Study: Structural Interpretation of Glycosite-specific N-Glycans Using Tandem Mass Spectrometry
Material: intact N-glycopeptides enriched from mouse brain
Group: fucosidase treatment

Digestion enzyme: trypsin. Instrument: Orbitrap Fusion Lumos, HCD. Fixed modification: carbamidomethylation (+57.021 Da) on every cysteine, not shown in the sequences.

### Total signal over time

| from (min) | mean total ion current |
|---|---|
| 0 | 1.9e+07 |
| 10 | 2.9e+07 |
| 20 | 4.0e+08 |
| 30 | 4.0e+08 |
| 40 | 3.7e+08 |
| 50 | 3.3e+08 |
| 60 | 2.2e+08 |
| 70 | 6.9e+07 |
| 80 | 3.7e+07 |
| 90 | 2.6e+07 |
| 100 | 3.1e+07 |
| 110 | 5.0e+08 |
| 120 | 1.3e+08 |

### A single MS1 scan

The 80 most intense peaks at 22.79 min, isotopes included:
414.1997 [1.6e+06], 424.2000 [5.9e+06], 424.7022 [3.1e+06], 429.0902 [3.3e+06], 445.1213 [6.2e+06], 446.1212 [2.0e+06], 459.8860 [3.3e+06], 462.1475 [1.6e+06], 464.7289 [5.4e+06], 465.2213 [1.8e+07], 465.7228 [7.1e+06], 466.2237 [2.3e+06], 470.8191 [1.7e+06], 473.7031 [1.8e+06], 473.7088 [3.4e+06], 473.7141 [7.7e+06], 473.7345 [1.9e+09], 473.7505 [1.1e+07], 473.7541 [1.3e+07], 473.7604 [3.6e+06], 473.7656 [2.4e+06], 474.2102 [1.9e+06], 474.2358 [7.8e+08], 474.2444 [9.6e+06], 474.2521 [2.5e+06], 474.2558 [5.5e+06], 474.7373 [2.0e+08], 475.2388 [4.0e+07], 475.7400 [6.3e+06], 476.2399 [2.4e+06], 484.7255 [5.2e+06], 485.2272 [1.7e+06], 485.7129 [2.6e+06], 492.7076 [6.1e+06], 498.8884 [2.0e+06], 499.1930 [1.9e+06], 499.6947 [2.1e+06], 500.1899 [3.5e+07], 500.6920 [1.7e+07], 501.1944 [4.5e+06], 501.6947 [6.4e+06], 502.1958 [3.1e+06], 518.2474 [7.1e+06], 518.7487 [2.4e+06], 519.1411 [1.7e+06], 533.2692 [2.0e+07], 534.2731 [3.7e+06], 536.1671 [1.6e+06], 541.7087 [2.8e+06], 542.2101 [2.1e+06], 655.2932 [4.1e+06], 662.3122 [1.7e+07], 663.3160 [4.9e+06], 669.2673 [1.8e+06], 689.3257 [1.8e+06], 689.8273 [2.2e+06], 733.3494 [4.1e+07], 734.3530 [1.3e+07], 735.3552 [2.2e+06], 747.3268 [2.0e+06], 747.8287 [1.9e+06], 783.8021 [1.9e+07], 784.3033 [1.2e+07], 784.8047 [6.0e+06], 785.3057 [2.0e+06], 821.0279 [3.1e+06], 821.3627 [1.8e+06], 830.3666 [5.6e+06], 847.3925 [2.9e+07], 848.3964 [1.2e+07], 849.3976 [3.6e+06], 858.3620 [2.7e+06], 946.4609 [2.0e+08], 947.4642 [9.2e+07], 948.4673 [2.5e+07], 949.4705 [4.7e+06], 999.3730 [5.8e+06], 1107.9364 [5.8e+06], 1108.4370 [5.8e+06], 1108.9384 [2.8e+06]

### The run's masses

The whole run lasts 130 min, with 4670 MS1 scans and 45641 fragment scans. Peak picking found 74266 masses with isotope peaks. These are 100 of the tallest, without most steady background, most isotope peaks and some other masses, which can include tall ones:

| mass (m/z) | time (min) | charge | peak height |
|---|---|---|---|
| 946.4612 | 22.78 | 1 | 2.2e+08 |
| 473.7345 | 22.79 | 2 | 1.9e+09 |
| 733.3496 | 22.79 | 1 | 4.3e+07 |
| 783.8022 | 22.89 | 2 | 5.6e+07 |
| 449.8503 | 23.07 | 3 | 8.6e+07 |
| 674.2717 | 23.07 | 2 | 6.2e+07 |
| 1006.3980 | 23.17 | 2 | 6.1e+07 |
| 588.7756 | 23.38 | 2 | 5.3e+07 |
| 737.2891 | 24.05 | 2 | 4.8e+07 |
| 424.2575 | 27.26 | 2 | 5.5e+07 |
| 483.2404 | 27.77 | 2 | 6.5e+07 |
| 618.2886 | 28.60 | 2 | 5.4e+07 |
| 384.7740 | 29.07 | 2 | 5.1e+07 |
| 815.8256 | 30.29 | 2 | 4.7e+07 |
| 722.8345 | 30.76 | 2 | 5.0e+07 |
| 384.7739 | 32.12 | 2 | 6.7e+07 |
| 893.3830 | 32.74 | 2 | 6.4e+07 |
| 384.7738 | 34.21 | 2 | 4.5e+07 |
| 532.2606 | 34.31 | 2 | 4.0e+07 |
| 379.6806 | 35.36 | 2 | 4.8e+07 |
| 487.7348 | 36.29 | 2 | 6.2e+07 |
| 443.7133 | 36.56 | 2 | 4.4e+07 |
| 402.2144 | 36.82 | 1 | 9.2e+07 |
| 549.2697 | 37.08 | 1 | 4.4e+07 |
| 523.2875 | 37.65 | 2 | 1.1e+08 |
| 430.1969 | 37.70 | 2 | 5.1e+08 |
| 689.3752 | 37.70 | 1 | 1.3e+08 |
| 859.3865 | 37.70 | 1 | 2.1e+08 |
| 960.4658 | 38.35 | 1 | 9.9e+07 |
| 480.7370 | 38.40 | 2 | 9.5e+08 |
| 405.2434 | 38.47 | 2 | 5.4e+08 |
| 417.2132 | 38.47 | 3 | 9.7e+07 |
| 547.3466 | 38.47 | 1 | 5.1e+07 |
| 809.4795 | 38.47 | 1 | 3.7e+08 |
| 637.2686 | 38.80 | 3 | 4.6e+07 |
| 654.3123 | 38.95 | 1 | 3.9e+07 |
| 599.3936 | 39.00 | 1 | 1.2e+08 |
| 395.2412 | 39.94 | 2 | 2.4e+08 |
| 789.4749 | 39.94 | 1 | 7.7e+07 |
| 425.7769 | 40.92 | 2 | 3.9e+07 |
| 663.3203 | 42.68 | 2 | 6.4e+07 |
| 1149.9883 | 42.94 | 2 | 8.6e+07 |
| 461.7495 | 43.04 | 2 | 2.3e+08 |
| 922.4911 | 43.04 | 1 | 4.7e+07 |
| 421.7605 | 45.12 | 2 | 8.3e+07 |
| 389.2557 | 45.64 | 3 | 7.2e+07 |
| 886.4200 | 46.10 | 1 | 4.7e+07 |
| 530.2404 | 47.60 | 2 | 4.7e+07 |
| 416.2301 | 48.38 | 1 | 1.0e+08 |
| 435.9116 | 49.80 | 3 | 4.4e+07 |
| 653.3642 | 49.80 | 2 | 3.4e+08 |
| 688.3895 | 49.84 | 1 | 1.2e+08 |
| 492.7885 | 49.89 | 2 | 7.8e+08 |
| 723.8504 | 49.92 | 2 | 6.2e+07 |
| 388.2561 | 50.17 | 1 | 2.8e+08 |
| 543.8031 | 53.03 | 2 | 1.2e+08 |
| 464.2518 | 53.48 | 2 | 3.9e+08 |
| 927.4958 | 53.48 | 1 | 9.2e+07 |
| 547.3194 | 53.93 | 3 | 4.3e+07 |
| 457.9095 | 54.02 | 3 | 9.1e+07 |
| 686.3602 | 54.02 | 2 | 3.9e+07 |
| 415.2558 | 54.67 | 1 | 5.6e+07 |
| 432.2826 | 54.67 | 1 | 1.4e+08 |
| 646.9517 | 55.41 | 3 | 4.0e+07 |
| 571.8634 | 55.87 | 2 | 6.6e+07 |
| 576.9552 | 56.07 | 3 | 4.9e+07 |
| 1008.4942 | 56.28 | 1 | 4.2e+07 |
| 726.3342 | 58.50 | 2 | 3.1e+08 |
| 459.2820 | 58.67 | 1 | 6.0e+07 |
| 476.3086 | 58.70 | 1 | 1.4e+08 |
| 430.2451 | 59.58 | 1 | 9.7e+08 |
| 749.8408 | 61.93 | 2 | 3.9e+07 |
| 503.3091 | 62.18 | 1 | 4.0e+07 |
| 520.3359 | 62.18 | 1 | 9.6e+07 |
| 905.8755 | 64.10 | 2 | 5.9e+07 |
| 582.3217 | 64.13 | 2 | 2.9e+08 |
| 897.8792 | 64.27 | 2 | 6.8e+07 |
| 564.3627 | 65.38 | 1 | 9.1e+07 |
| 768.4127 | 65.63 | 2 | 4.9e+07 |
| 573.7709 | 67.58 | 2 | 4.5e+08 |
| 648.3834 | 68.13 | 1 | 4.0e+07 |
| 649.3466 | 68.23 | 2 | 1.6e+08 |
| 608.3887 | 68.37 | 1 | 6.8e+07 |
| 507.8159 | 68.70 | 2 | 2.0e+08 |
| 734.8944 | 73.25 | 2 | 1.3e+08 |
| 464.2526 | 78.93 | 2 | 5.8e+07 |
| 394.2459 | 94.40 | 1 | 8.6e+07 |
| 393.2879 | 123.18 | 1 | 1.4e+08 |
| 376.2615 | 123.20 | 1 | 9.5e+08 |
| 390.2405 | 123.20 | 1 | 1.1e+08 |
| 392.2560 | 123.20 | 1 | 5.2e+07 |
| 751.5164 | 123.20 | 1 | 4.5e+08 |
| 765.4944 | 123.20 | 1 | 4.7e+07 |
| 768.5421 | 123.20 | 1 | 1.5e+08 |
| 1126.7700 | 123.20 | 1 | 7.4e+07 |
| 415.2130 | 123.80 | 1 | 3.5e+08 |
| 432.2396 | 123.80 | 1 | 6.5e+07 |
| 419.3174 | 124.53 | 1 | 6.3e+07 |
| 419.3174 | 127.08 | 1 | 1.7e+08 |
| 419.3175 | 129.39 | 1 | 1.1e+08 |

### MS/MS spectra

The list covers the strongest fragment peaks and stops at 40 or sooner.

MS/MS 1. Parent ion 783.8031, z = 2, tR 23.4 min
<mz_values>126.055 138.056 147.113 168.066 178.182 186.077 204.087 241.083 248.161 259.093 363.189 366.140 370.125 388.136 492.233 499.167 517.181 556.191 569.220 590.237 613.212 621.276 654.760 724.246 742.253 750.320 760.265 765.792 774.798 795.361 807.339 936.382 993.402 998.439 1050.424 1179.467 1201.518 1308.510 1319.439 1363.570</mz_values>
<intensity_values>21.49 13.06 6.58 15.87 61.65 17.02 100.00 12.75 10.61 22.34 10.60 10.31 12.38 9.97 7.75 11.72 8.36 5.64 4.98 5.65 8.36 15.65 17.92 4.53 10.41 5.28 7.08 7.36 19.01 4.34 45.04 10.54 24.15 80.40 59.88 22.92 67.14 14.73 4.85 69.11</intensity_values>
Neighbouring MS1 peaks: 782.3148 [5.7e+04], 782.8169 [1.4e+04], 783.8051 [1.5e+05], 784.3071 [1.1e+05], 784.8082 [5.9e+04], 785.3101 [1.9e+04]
Peaks accounted for: 147.113 y1+ | 248.161 y2+ | 363.189 y3+ | 492.233 y4+ | 621.276 y5+ | 750.320 y6+ | 807.339 y7+ | 936.382 y8+ | 993.402 y9+ | 1050.424 y10+ | 1179.467 y11+ | 590.237 y11++ | 1308.510 y12+ | 654.760 y12++ | 259.093 b2+ | 388.136 b3+ | 517.181 b4+ | 760.265 b7+ | 1319.439 b12+ | 241.083 b2-H2O+ | 370.125 b3-H2O+ | 499.167 b4-H2O+ | 556.191 b5-H2O+ | 613.212 b6-H2O+ | 742.253 b7-H2O+ | 774.798 parent-H2O++
Sequence: EEEEGGEGEEEDTK
Confidence: 99%
Source protein: Neurofilament light polypeptide (Nefl, P08551)

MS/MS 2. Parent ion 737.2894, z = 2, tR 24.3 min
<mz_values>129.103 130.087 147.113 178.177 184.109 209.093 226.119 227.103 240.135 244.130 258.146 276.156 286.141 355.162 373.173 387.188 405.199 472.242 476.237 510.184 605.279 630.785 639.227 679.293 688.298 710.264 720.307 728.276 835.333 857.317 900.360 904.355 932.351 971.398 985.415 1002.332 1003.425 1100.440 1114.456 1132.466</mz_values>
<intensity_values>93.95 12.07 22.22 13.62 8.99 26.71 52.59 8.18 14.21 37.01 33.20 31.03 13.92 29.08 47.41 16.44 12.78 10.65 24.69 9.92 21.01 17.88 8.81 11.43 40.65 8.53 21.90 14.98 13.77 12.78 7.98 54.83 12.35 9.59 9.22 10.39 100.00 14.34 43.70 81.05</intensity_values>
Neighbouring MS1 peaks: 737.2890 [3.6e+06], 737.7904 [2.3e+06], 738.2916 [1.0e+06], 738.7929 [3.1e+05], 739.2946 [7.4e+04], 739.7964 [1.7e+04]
Peaks accounted for: 147.113 y1+ | 276.156 y2+ | 405.199 y3+ | 476.237 y4+ | 605.279 y5+ | 720.307 y6+ | 835.333 y7+ | 1002.332 y8+ | 244.130 b2+ | 373.173 b3+ | 472.242 b4+ | 129.103 y1-H2O+ | 130.087 y1-NH3+ | 258.146 y2-H2O+ | 387.188 y3-H2O+ | 904.355 y8-H3PO4+ | 1003.425 y9-H3PO4+ | 1132.466 y10-H3PO4+ | 630.785 y11-H3PO4++ | 226.119 b2-H2O+ | 227.103 b2-NH3+ | 355.162 b3-H2O+ | 900.360 b8-H3PO4+ | 971.398 b9-H3PO4+ | 1100.440 b10-H3PO4+ | 688.298 parent-H3PO4++ | 728.276 parent-H2O++
Sequence: DKEVS(+79.97)DDEAEEK
Confidence: 99%
Source protein: Heat shock protein HSP 90-alpha (Hsp90aa1, P07901)

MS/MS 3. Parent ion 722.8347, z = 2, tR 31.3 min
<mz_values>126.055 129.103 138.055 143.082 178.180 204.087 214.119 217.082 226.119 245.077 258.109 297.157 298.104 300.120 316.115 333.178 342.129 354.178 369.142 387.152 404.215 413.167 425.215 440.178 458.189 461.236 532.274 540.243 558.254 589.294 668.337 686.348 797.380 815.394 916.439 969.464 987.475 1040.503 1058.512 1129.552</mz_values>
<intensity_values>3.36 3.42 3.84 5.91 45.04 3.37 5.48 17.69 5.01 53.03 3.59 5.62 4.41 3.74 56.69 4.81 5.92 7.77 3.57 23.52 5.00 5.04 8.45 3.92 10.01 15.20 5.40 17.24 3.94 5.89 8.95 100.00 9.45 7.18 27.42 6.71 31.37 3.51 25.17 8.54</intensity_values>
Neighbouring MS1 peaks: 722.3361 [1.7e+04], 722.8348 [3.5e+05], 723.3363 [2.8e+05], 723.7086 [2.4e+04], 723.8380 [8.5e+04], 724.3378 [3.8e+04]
Peaks accounted for: 333.178 y3+ | 404.215 y4+ | 461.236 y5+ | 532.274 y6+ | 589.294 y7+ | 686.348 y8+ | 815.394 y9+ | 916.439 y10+ | 987.475 y11+ | 1058.512 y12+ | 1129.552 y13+ | 245.077 b2+ | 316.115 b3+ | 387.152 b4+ | 458.189 b5+ | 129.103 y1-H2O+ | 668.337 y8-H2O+ | 797.380 y9-H2O+ | 969.464 y11-H2O+ | 1040.503 y12-H2O+ | 298.104 b3-H2O+ | 369.142 b4-H2O+ | 440.178 b5-H2O+ | 217.082 a2+ | 143.082 int. AA | 214.119 int. AAA | 226.119 int. PGA | 258.109 int. AAD | 354.178 int. PGAGA | 425.215 int. PGAGAA
Sequence: DEAAAATEPGAGAADK
Confidence: 99%
Source protein: Myristoylated alanine-rich C-kinase substrate (Marcks, P26645)

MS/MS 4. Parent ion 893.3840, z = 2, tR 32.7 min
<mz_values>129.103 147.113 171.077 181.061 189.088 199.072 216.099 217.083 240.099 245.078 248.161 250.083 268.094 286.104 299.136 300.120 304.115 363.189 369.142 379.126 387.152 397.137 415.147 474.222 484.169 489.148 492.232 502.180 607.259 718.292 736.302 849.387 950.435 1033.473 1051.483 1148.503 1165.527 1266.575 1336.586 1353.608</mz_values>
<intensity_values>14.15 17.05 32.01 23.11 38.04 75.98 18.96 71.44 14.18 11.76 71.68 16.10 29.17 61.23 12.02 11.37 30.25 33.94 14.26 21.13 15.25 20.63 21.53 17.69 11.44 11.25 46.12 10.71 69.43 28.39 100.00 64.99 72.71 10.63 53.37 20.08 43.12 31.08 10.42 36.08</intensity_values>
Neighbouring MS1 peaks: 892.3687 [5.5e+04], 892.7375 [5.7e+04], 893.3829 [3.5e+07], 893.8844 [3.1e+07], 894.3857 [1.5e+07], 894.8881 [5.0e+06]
Peaks accounted for: 147.113 y1+ | 248.161 y2+ | 363.189 y3+ | 492.232 y4+ | 607.259 y5+ | 736.302 y6+ | 849.387 y7+ | 950.435 y8+ | 1051.483 y9+ | 1165.527 y10+ | 1266.575 y11+ | 1353.608 y12+ | 217.083 b2+ | 304.115 b3+ | 129.103 y1-H2O+ | 474.222 y4-H2O+ | 718.292 y6-H2O+ | 1033.473 y9-H2O+ | 1148.503 y10-NH3+ | 1336.586 y12-NH3+ | 199.072 b2-H2O+ | 286.104 b3-H2O+ | 415.147 b4-H2O+ | 502.180 b5-H2O+ | 189.088 a2+ | 216.099 int. TN | 245.078 int. ED | 489.148 int. EDED
Sequence: ESSESTNTTIEDEDTK
Confidence: 99%
Source protein: Calcium/calmodulin-dependent protein kinase type II subunit alpha (Camk2a, P11798)

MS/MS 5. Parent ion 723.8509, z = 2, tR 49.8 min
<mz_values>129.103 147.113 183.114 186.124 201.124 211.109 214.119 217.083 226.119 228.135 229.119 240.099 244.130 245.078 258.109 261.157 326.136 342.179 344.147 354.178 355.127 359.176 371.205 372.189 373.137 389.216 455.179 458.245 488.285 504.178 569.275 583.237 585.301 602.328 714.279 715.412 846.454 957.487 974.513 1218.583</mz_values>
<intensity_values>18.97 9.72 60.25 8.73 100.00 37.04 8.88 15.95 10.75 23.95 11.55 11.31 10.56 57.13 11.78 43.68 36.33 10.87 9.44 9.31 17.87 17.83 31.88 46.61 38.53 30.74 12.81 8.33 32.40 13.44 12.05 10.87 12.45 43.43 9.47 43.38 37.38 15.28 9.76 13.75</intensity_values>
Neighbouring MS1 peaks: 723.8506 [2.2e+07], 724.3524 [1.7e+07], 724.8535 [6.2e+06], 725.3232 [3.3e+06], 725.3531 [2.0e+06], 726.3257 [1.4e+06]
Peaks accounted for: 147.113 y1+ | 261.157 y2+ | 389.216 y3+ | 488.285 y4+ | 602.328 y5+ | 715.412 y6+ | 846.454 y7+ | 974.513 y8+ | 1218.583 y10+ | 229.119 b2+ | 344.147 b3+ | 129.103 y1-H2O+ | 244.130 y2-NH3+ | 371.205 y3-H2O+ | 372.189 y3-NH3+ | 585.301 y5-NH3+ | 957.487 y8-NH3+ | 211.109 b2-H2O+ | 326.136 b3-H2O+ | 455.179 b4-H2O+ | 583.237 b5-H2O+ | 714.279 b6-H2O+ | 201.124 a2+ | 186.124 int. NV-CO | 214.119 int. NV | 217.083 int. DE-CO | 228.135 int. LN | 240.099 int. EQ-H2O | 245.078 int. DE | 258.109 int. EQ | 342.179 int. NVQ | 355.127 int. DEQ-H2O | 359.176 int. MLN | 373.137 int. DEQ | 458.245 int. MLNV | 504.178 int. DEQM
Sequence: EVDEQMLNVQNK
Confidence: 99%
Source protein: Tubulin beta-2B chain (Tubb2b, Q9CWF2) (or a close relative)

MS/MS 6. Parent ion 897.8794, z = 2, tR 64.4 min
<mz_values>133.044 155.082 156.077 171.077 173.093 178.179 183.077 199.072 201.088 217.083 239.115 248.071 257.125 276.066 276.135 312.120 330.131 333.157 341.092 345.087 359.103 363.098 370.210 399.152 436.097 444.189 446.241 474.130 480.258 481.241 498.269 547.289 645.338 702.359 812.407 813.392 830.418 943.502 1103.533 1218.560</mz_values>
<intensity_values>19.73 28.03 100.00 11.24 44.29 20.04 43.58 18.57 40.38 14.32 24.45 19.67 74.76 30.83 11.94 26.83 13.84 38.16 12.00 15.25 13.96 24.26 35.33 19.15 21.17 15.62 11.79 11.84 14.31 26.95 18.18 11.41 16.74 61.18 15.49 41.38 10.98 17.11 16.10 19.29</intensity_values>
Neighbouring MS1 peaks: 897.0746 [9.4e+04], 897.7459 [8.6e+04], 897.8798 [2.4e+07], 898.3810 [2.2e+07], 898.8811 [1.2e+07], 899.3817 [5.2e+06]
Peaks accounted for: 156.077 y1+ | 257.125 y2+ | 370.210 y3+ | 498.269 y4+ | 645.338 y5+ | 702.359 y6+ | 830.418 y7+ | 943.502 y8+ | 1103.533 y9+ | 1218.560 y10+ | 201.088 b2+ | 330.131 b3+ | 239.115 y2-H2O+ | 480.258 y4-H2O+ | 481.241 y4-NH3+ | 812.407 y7-H2O+ | 813.392 y7-NH3+ | 183.077 b2-H2O+ | 312.120 b3-H2O+ | 399.152 b4-H2O+ | 173.093 a2+ | 199.072 int. ES-H2O | 217.083 int. ES | 248.071 int. SC | 276.066 int. CD | 276.135 int. FQ | 333.157 int. QGF | 345.087 int. SCD-H2O | 363.098 int. SCD | 436.097 int. CDC | 446.241 int. LQGF | 133.044 C(cam) immonium
Sequence: EAESCDCLQGFQLTH
Confidence: 99%
Source protein: Tubulin beta-4B chain (Tubb4b, P68372) (or a close relative)

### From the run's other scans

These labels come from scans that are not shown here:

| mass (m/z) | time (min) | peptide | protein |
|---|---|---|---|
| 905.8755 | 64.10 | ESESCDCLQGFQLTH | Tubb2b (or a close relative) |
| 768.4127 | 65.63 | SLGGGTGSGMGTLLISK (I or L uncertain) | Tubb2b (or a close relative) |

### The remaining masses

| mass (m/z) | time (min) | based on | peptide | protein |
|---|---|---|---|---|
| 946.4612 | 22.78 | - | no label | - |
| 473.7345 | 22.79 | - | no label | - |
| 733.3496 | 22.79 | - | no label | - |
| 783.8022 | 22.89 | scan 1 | EEEEGGEGEEEDTK | Nefl |
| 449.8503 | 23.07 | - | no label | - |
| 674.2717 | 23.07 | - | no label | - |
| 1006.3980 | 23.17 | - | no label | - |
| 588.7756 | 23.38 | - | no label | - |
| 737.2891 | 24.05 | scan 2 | DKEVS(+79.97)DDEAEEK | Hsp90aa1 |
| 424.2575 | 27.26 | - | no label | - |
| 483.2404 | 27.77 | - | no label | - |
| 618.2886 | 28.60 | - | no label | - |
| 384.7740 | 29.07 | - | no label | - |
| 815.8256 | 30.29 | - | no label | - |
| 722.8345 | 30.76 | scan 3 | DEAAAATEPGAGAADK | Marcks |
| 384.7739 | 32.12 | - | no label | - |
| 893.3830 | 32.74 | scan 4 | ESSESTNTTIEDEDTK | Camk2a |
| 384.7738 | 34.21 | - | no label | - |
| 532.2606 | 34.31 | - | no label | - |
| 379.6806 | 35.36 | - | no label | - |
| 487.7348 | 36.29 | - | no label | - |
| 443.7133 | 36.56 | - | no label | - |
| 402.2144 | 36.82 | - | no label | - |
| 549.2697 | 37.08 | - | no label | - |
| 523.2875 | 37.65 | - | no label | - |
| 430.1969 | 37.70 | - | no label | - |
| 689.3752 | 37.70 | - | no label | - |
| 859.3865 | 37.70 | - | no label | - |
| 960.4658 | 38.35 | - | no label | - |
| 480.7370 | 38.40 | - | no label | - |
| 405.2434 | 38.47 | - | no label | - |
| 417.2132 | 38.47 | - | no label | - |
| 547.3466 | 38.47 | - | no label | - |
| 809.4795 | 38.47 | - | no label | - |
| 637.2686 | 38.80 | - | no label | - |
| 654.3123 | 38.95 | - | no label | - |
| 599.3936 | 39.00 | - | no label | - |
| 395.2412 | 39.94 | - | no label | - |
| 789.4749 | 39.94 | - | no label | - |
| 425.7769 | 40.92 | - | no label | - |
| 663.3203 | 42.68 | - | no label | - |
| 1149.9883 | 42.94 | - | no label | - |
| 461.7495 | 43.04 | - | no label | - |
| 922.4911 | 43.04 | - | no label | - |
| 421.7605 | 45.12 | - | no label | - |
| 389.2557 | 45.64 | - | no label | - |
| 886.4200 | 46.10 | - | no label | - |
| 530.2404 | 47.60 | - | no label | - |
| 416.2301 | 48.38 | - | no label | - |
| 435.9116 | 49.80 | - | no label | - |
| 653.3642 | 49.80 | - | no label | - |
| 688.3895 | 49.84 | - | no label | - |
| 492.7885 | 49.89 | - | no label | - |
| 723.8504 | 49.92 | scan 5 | EVDEQMLNVQNK | Tubb2b (or a close relative) |
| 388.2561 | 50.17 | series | likely an ethoxylated polymer, in a series with steps of C2H4O | - |
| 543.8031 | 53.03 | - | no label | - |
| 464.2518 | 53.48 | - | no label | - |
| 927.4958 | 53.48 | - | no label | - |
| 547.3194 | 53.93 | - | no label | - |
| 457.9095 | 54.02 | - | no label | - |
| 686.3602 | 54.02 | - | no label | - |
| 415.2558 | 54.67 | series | likely an ethoxylated polymer, in a series with steps of C2H4O | - |
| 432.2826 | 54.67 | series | likely an ethoxylated polymer, in a series with steps of C2H4O | - |
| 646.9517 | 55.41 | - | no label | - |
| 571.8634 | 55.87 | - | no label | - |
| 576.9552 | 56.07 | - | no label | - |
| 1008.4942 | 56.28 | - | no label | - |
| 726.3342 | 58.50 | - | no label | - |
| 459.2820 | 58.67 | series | likely an ethoxylated polymer, in a series with steps of C2H4O | - |
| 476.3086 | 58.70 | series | likely an ethoxylated polymer, in a series with steps of C2H4O | - |
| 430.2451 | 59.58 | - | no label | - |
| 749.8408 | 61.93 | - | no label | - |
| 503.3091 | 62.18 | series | likely an ethoxylated polymer, in a series with steps of C2H4O | - |
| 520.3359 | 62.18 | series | likely an ethoxylated polymer, in a series with steps of C2H4O | - |
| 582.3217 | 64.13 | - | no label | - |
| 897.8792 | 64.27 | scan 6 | EAESCDCLQGFQLTH | Tubb4b (or a close relative) |
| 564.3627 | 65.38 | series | likely an ethoxylated polymer, in a series with steps of C2H4O | - |
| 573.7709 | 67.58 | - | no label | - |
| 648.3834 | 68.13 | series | likely an ethoxylated polymer, in a series with steps of C2H4O | - |
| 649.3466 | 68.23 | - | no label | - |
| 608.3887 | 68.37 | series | likely an ethoxylated polymer, in a series with steps of C2H4O | - |
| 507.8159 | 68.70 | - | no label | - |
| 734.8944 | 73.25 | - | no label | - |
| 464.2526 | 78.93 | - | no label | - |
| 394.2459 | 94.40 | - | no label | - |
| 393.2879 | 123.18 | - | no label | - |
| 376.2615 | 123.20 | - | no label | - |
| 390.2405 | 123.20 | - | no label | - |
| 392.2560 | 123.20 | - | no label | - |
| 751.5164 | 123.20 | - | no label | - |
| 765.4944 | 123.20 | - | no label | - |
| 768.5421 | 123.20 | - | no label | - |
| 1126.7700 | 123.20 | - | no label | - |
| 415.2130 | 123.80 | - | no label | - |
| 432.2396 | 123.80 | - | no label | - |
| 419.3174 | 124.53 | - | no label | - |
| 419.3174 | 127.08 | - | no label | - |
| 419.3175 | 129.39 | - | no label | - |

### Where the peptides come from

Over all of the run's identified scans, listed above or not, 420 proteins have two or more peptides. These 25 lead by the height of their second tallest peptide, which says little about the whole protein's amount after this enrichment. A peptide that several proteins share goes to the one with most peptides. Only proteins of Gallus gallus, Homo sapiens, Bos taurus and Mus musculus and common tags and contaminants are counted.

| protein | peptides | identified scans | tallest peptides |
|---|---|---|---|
| Tubulin beta-2B chain (Tubb2b, Q9CWF2) (or a close relative) | 21 | 56 | 6.2e+07 5.9e+07 4.9e+07 |
| Myristoylated alanine-rich C-kinase substrate (Marcks, P26645) | 13 | 71 | 5.0e+07 3.9e+07 1.1e+07 |
| Neurofilament light polypeptide (Nefl, P08551) | 17 | 69 | 5.6e+07 2.8e+07 7.3e+06 |
| Endoplasmin (Hsp90b1, P08113) | 7 | 15 | 2.1e+07 1.8e+07 5.3e+05 |
| Tubulin beta-3 chain (Tubb3, Q9ERD7) (or a close relative) | 8 | 9 | 6.2e+06 5.8e+06 2.0e+06 |
| Tubulin alpha-1A chain (Tuba1a, P68369) (or a close relative) | 22 | 39 | 7.4e+06 5.3e+06 3.6e+06 |
| Albumin (ALB, P02769, Bos taurus) | 9 | 14 | 1.1e+07 4.9e+06 8.2e+05 |
| Sodium/potassium-transporting ATPase subunit beta-2 (Atp1b2, P14231) | 2 | 53 | 1.7e+07 4.8e+06 |
| Tubulin beta-4B chain (Tubb4b, P68372) (or a close relative) | 8 | 15 | 6.8e+07 4.8e+06 2.5e+06 |
| Brain acid soluble protein 1 (Basp1, Q91XV3) | 12 | 44 | 1.5e+07 4.7e+06 4.3e+06 |
| Heat shock protein HSP 90-alpha (Hsp90aa1, P07901) | 4 | 10 | 4.8e+07 4.4e+06 5.6e+05 |
| Neurofilament medium polypeptide (Nefm, P08553) | 13 | 28 | 4.6e+06 4.0e+06 2.6e+06 |
| Neurofilament heavy polypeptide (Nefh, P19246) | 5 | 18 | 1.4e+07 3.9e+06 6.3e+05 |
| Neuroplastin (Nptn, P97300) | 7 | 65 | 1.4e+07 3.5e+06 1.0e+06 |
| Ankyrin-2 (Ank2, Q8C8R3) | 17 | 28 | 3.4e+06 3.4e+06 7.7e+05 |
| Neural cell adhesion molecule 1 (Ncam1, P13595) | 10 | 25 | 1.3e+07 3.2e+06 1.5e+06 |
| Sodium/potassium-transporting ATPase subunit alpha-3 (Atp1a3, Q6PIC6) | 22 | 36 | 3.0e+06 3.0e+06 2.9e+06 |
| Contactin-1 (Cntn1, P12960) | 12 | 66 | 2.3e+07 2.8e+06 2.0e+06 |
| Tyrosine-protein phosphatase non-receptor type substrate 1 (Sirpa, P97797) | 5 | 17 | 4.6e+06 2.7e+06 4.1e+05 |
| Heat shock protein HSP 90-beta (Hsp90ab1, P11499) | 8 | 14 | 2.9e+06 2.6e+06 6.4e+05 |
| Calcium/calmodulin-dependent protein kinase type II subunit beta (Camk2b, P28652) | 9 | 22 | 1.3e+07 2.5e+06 3.0e+05 |
| Syntaxin-1B (Stx1b, P61264) | 9 | 24 | 6.5e+06 2.3e+06 1.9e+06 |
| Semenogelin-2 (SEMG2, Q02383, Homo sapiens) | 10 | 29 | 3.0e+07 2.2e+06 9.6e+05 |
| Thy-1 membrane glycoprotein (Thy1, P01831) | 4 | 66 | 8.6e+06 2.0e+06 3.6e+05 |
| Sodium/potassium-transporting ATPase subunit beta-1 (Atp1b1, P14094) | 5 | 18 | 2.1e+06 2.0e+06 1.3e+06 |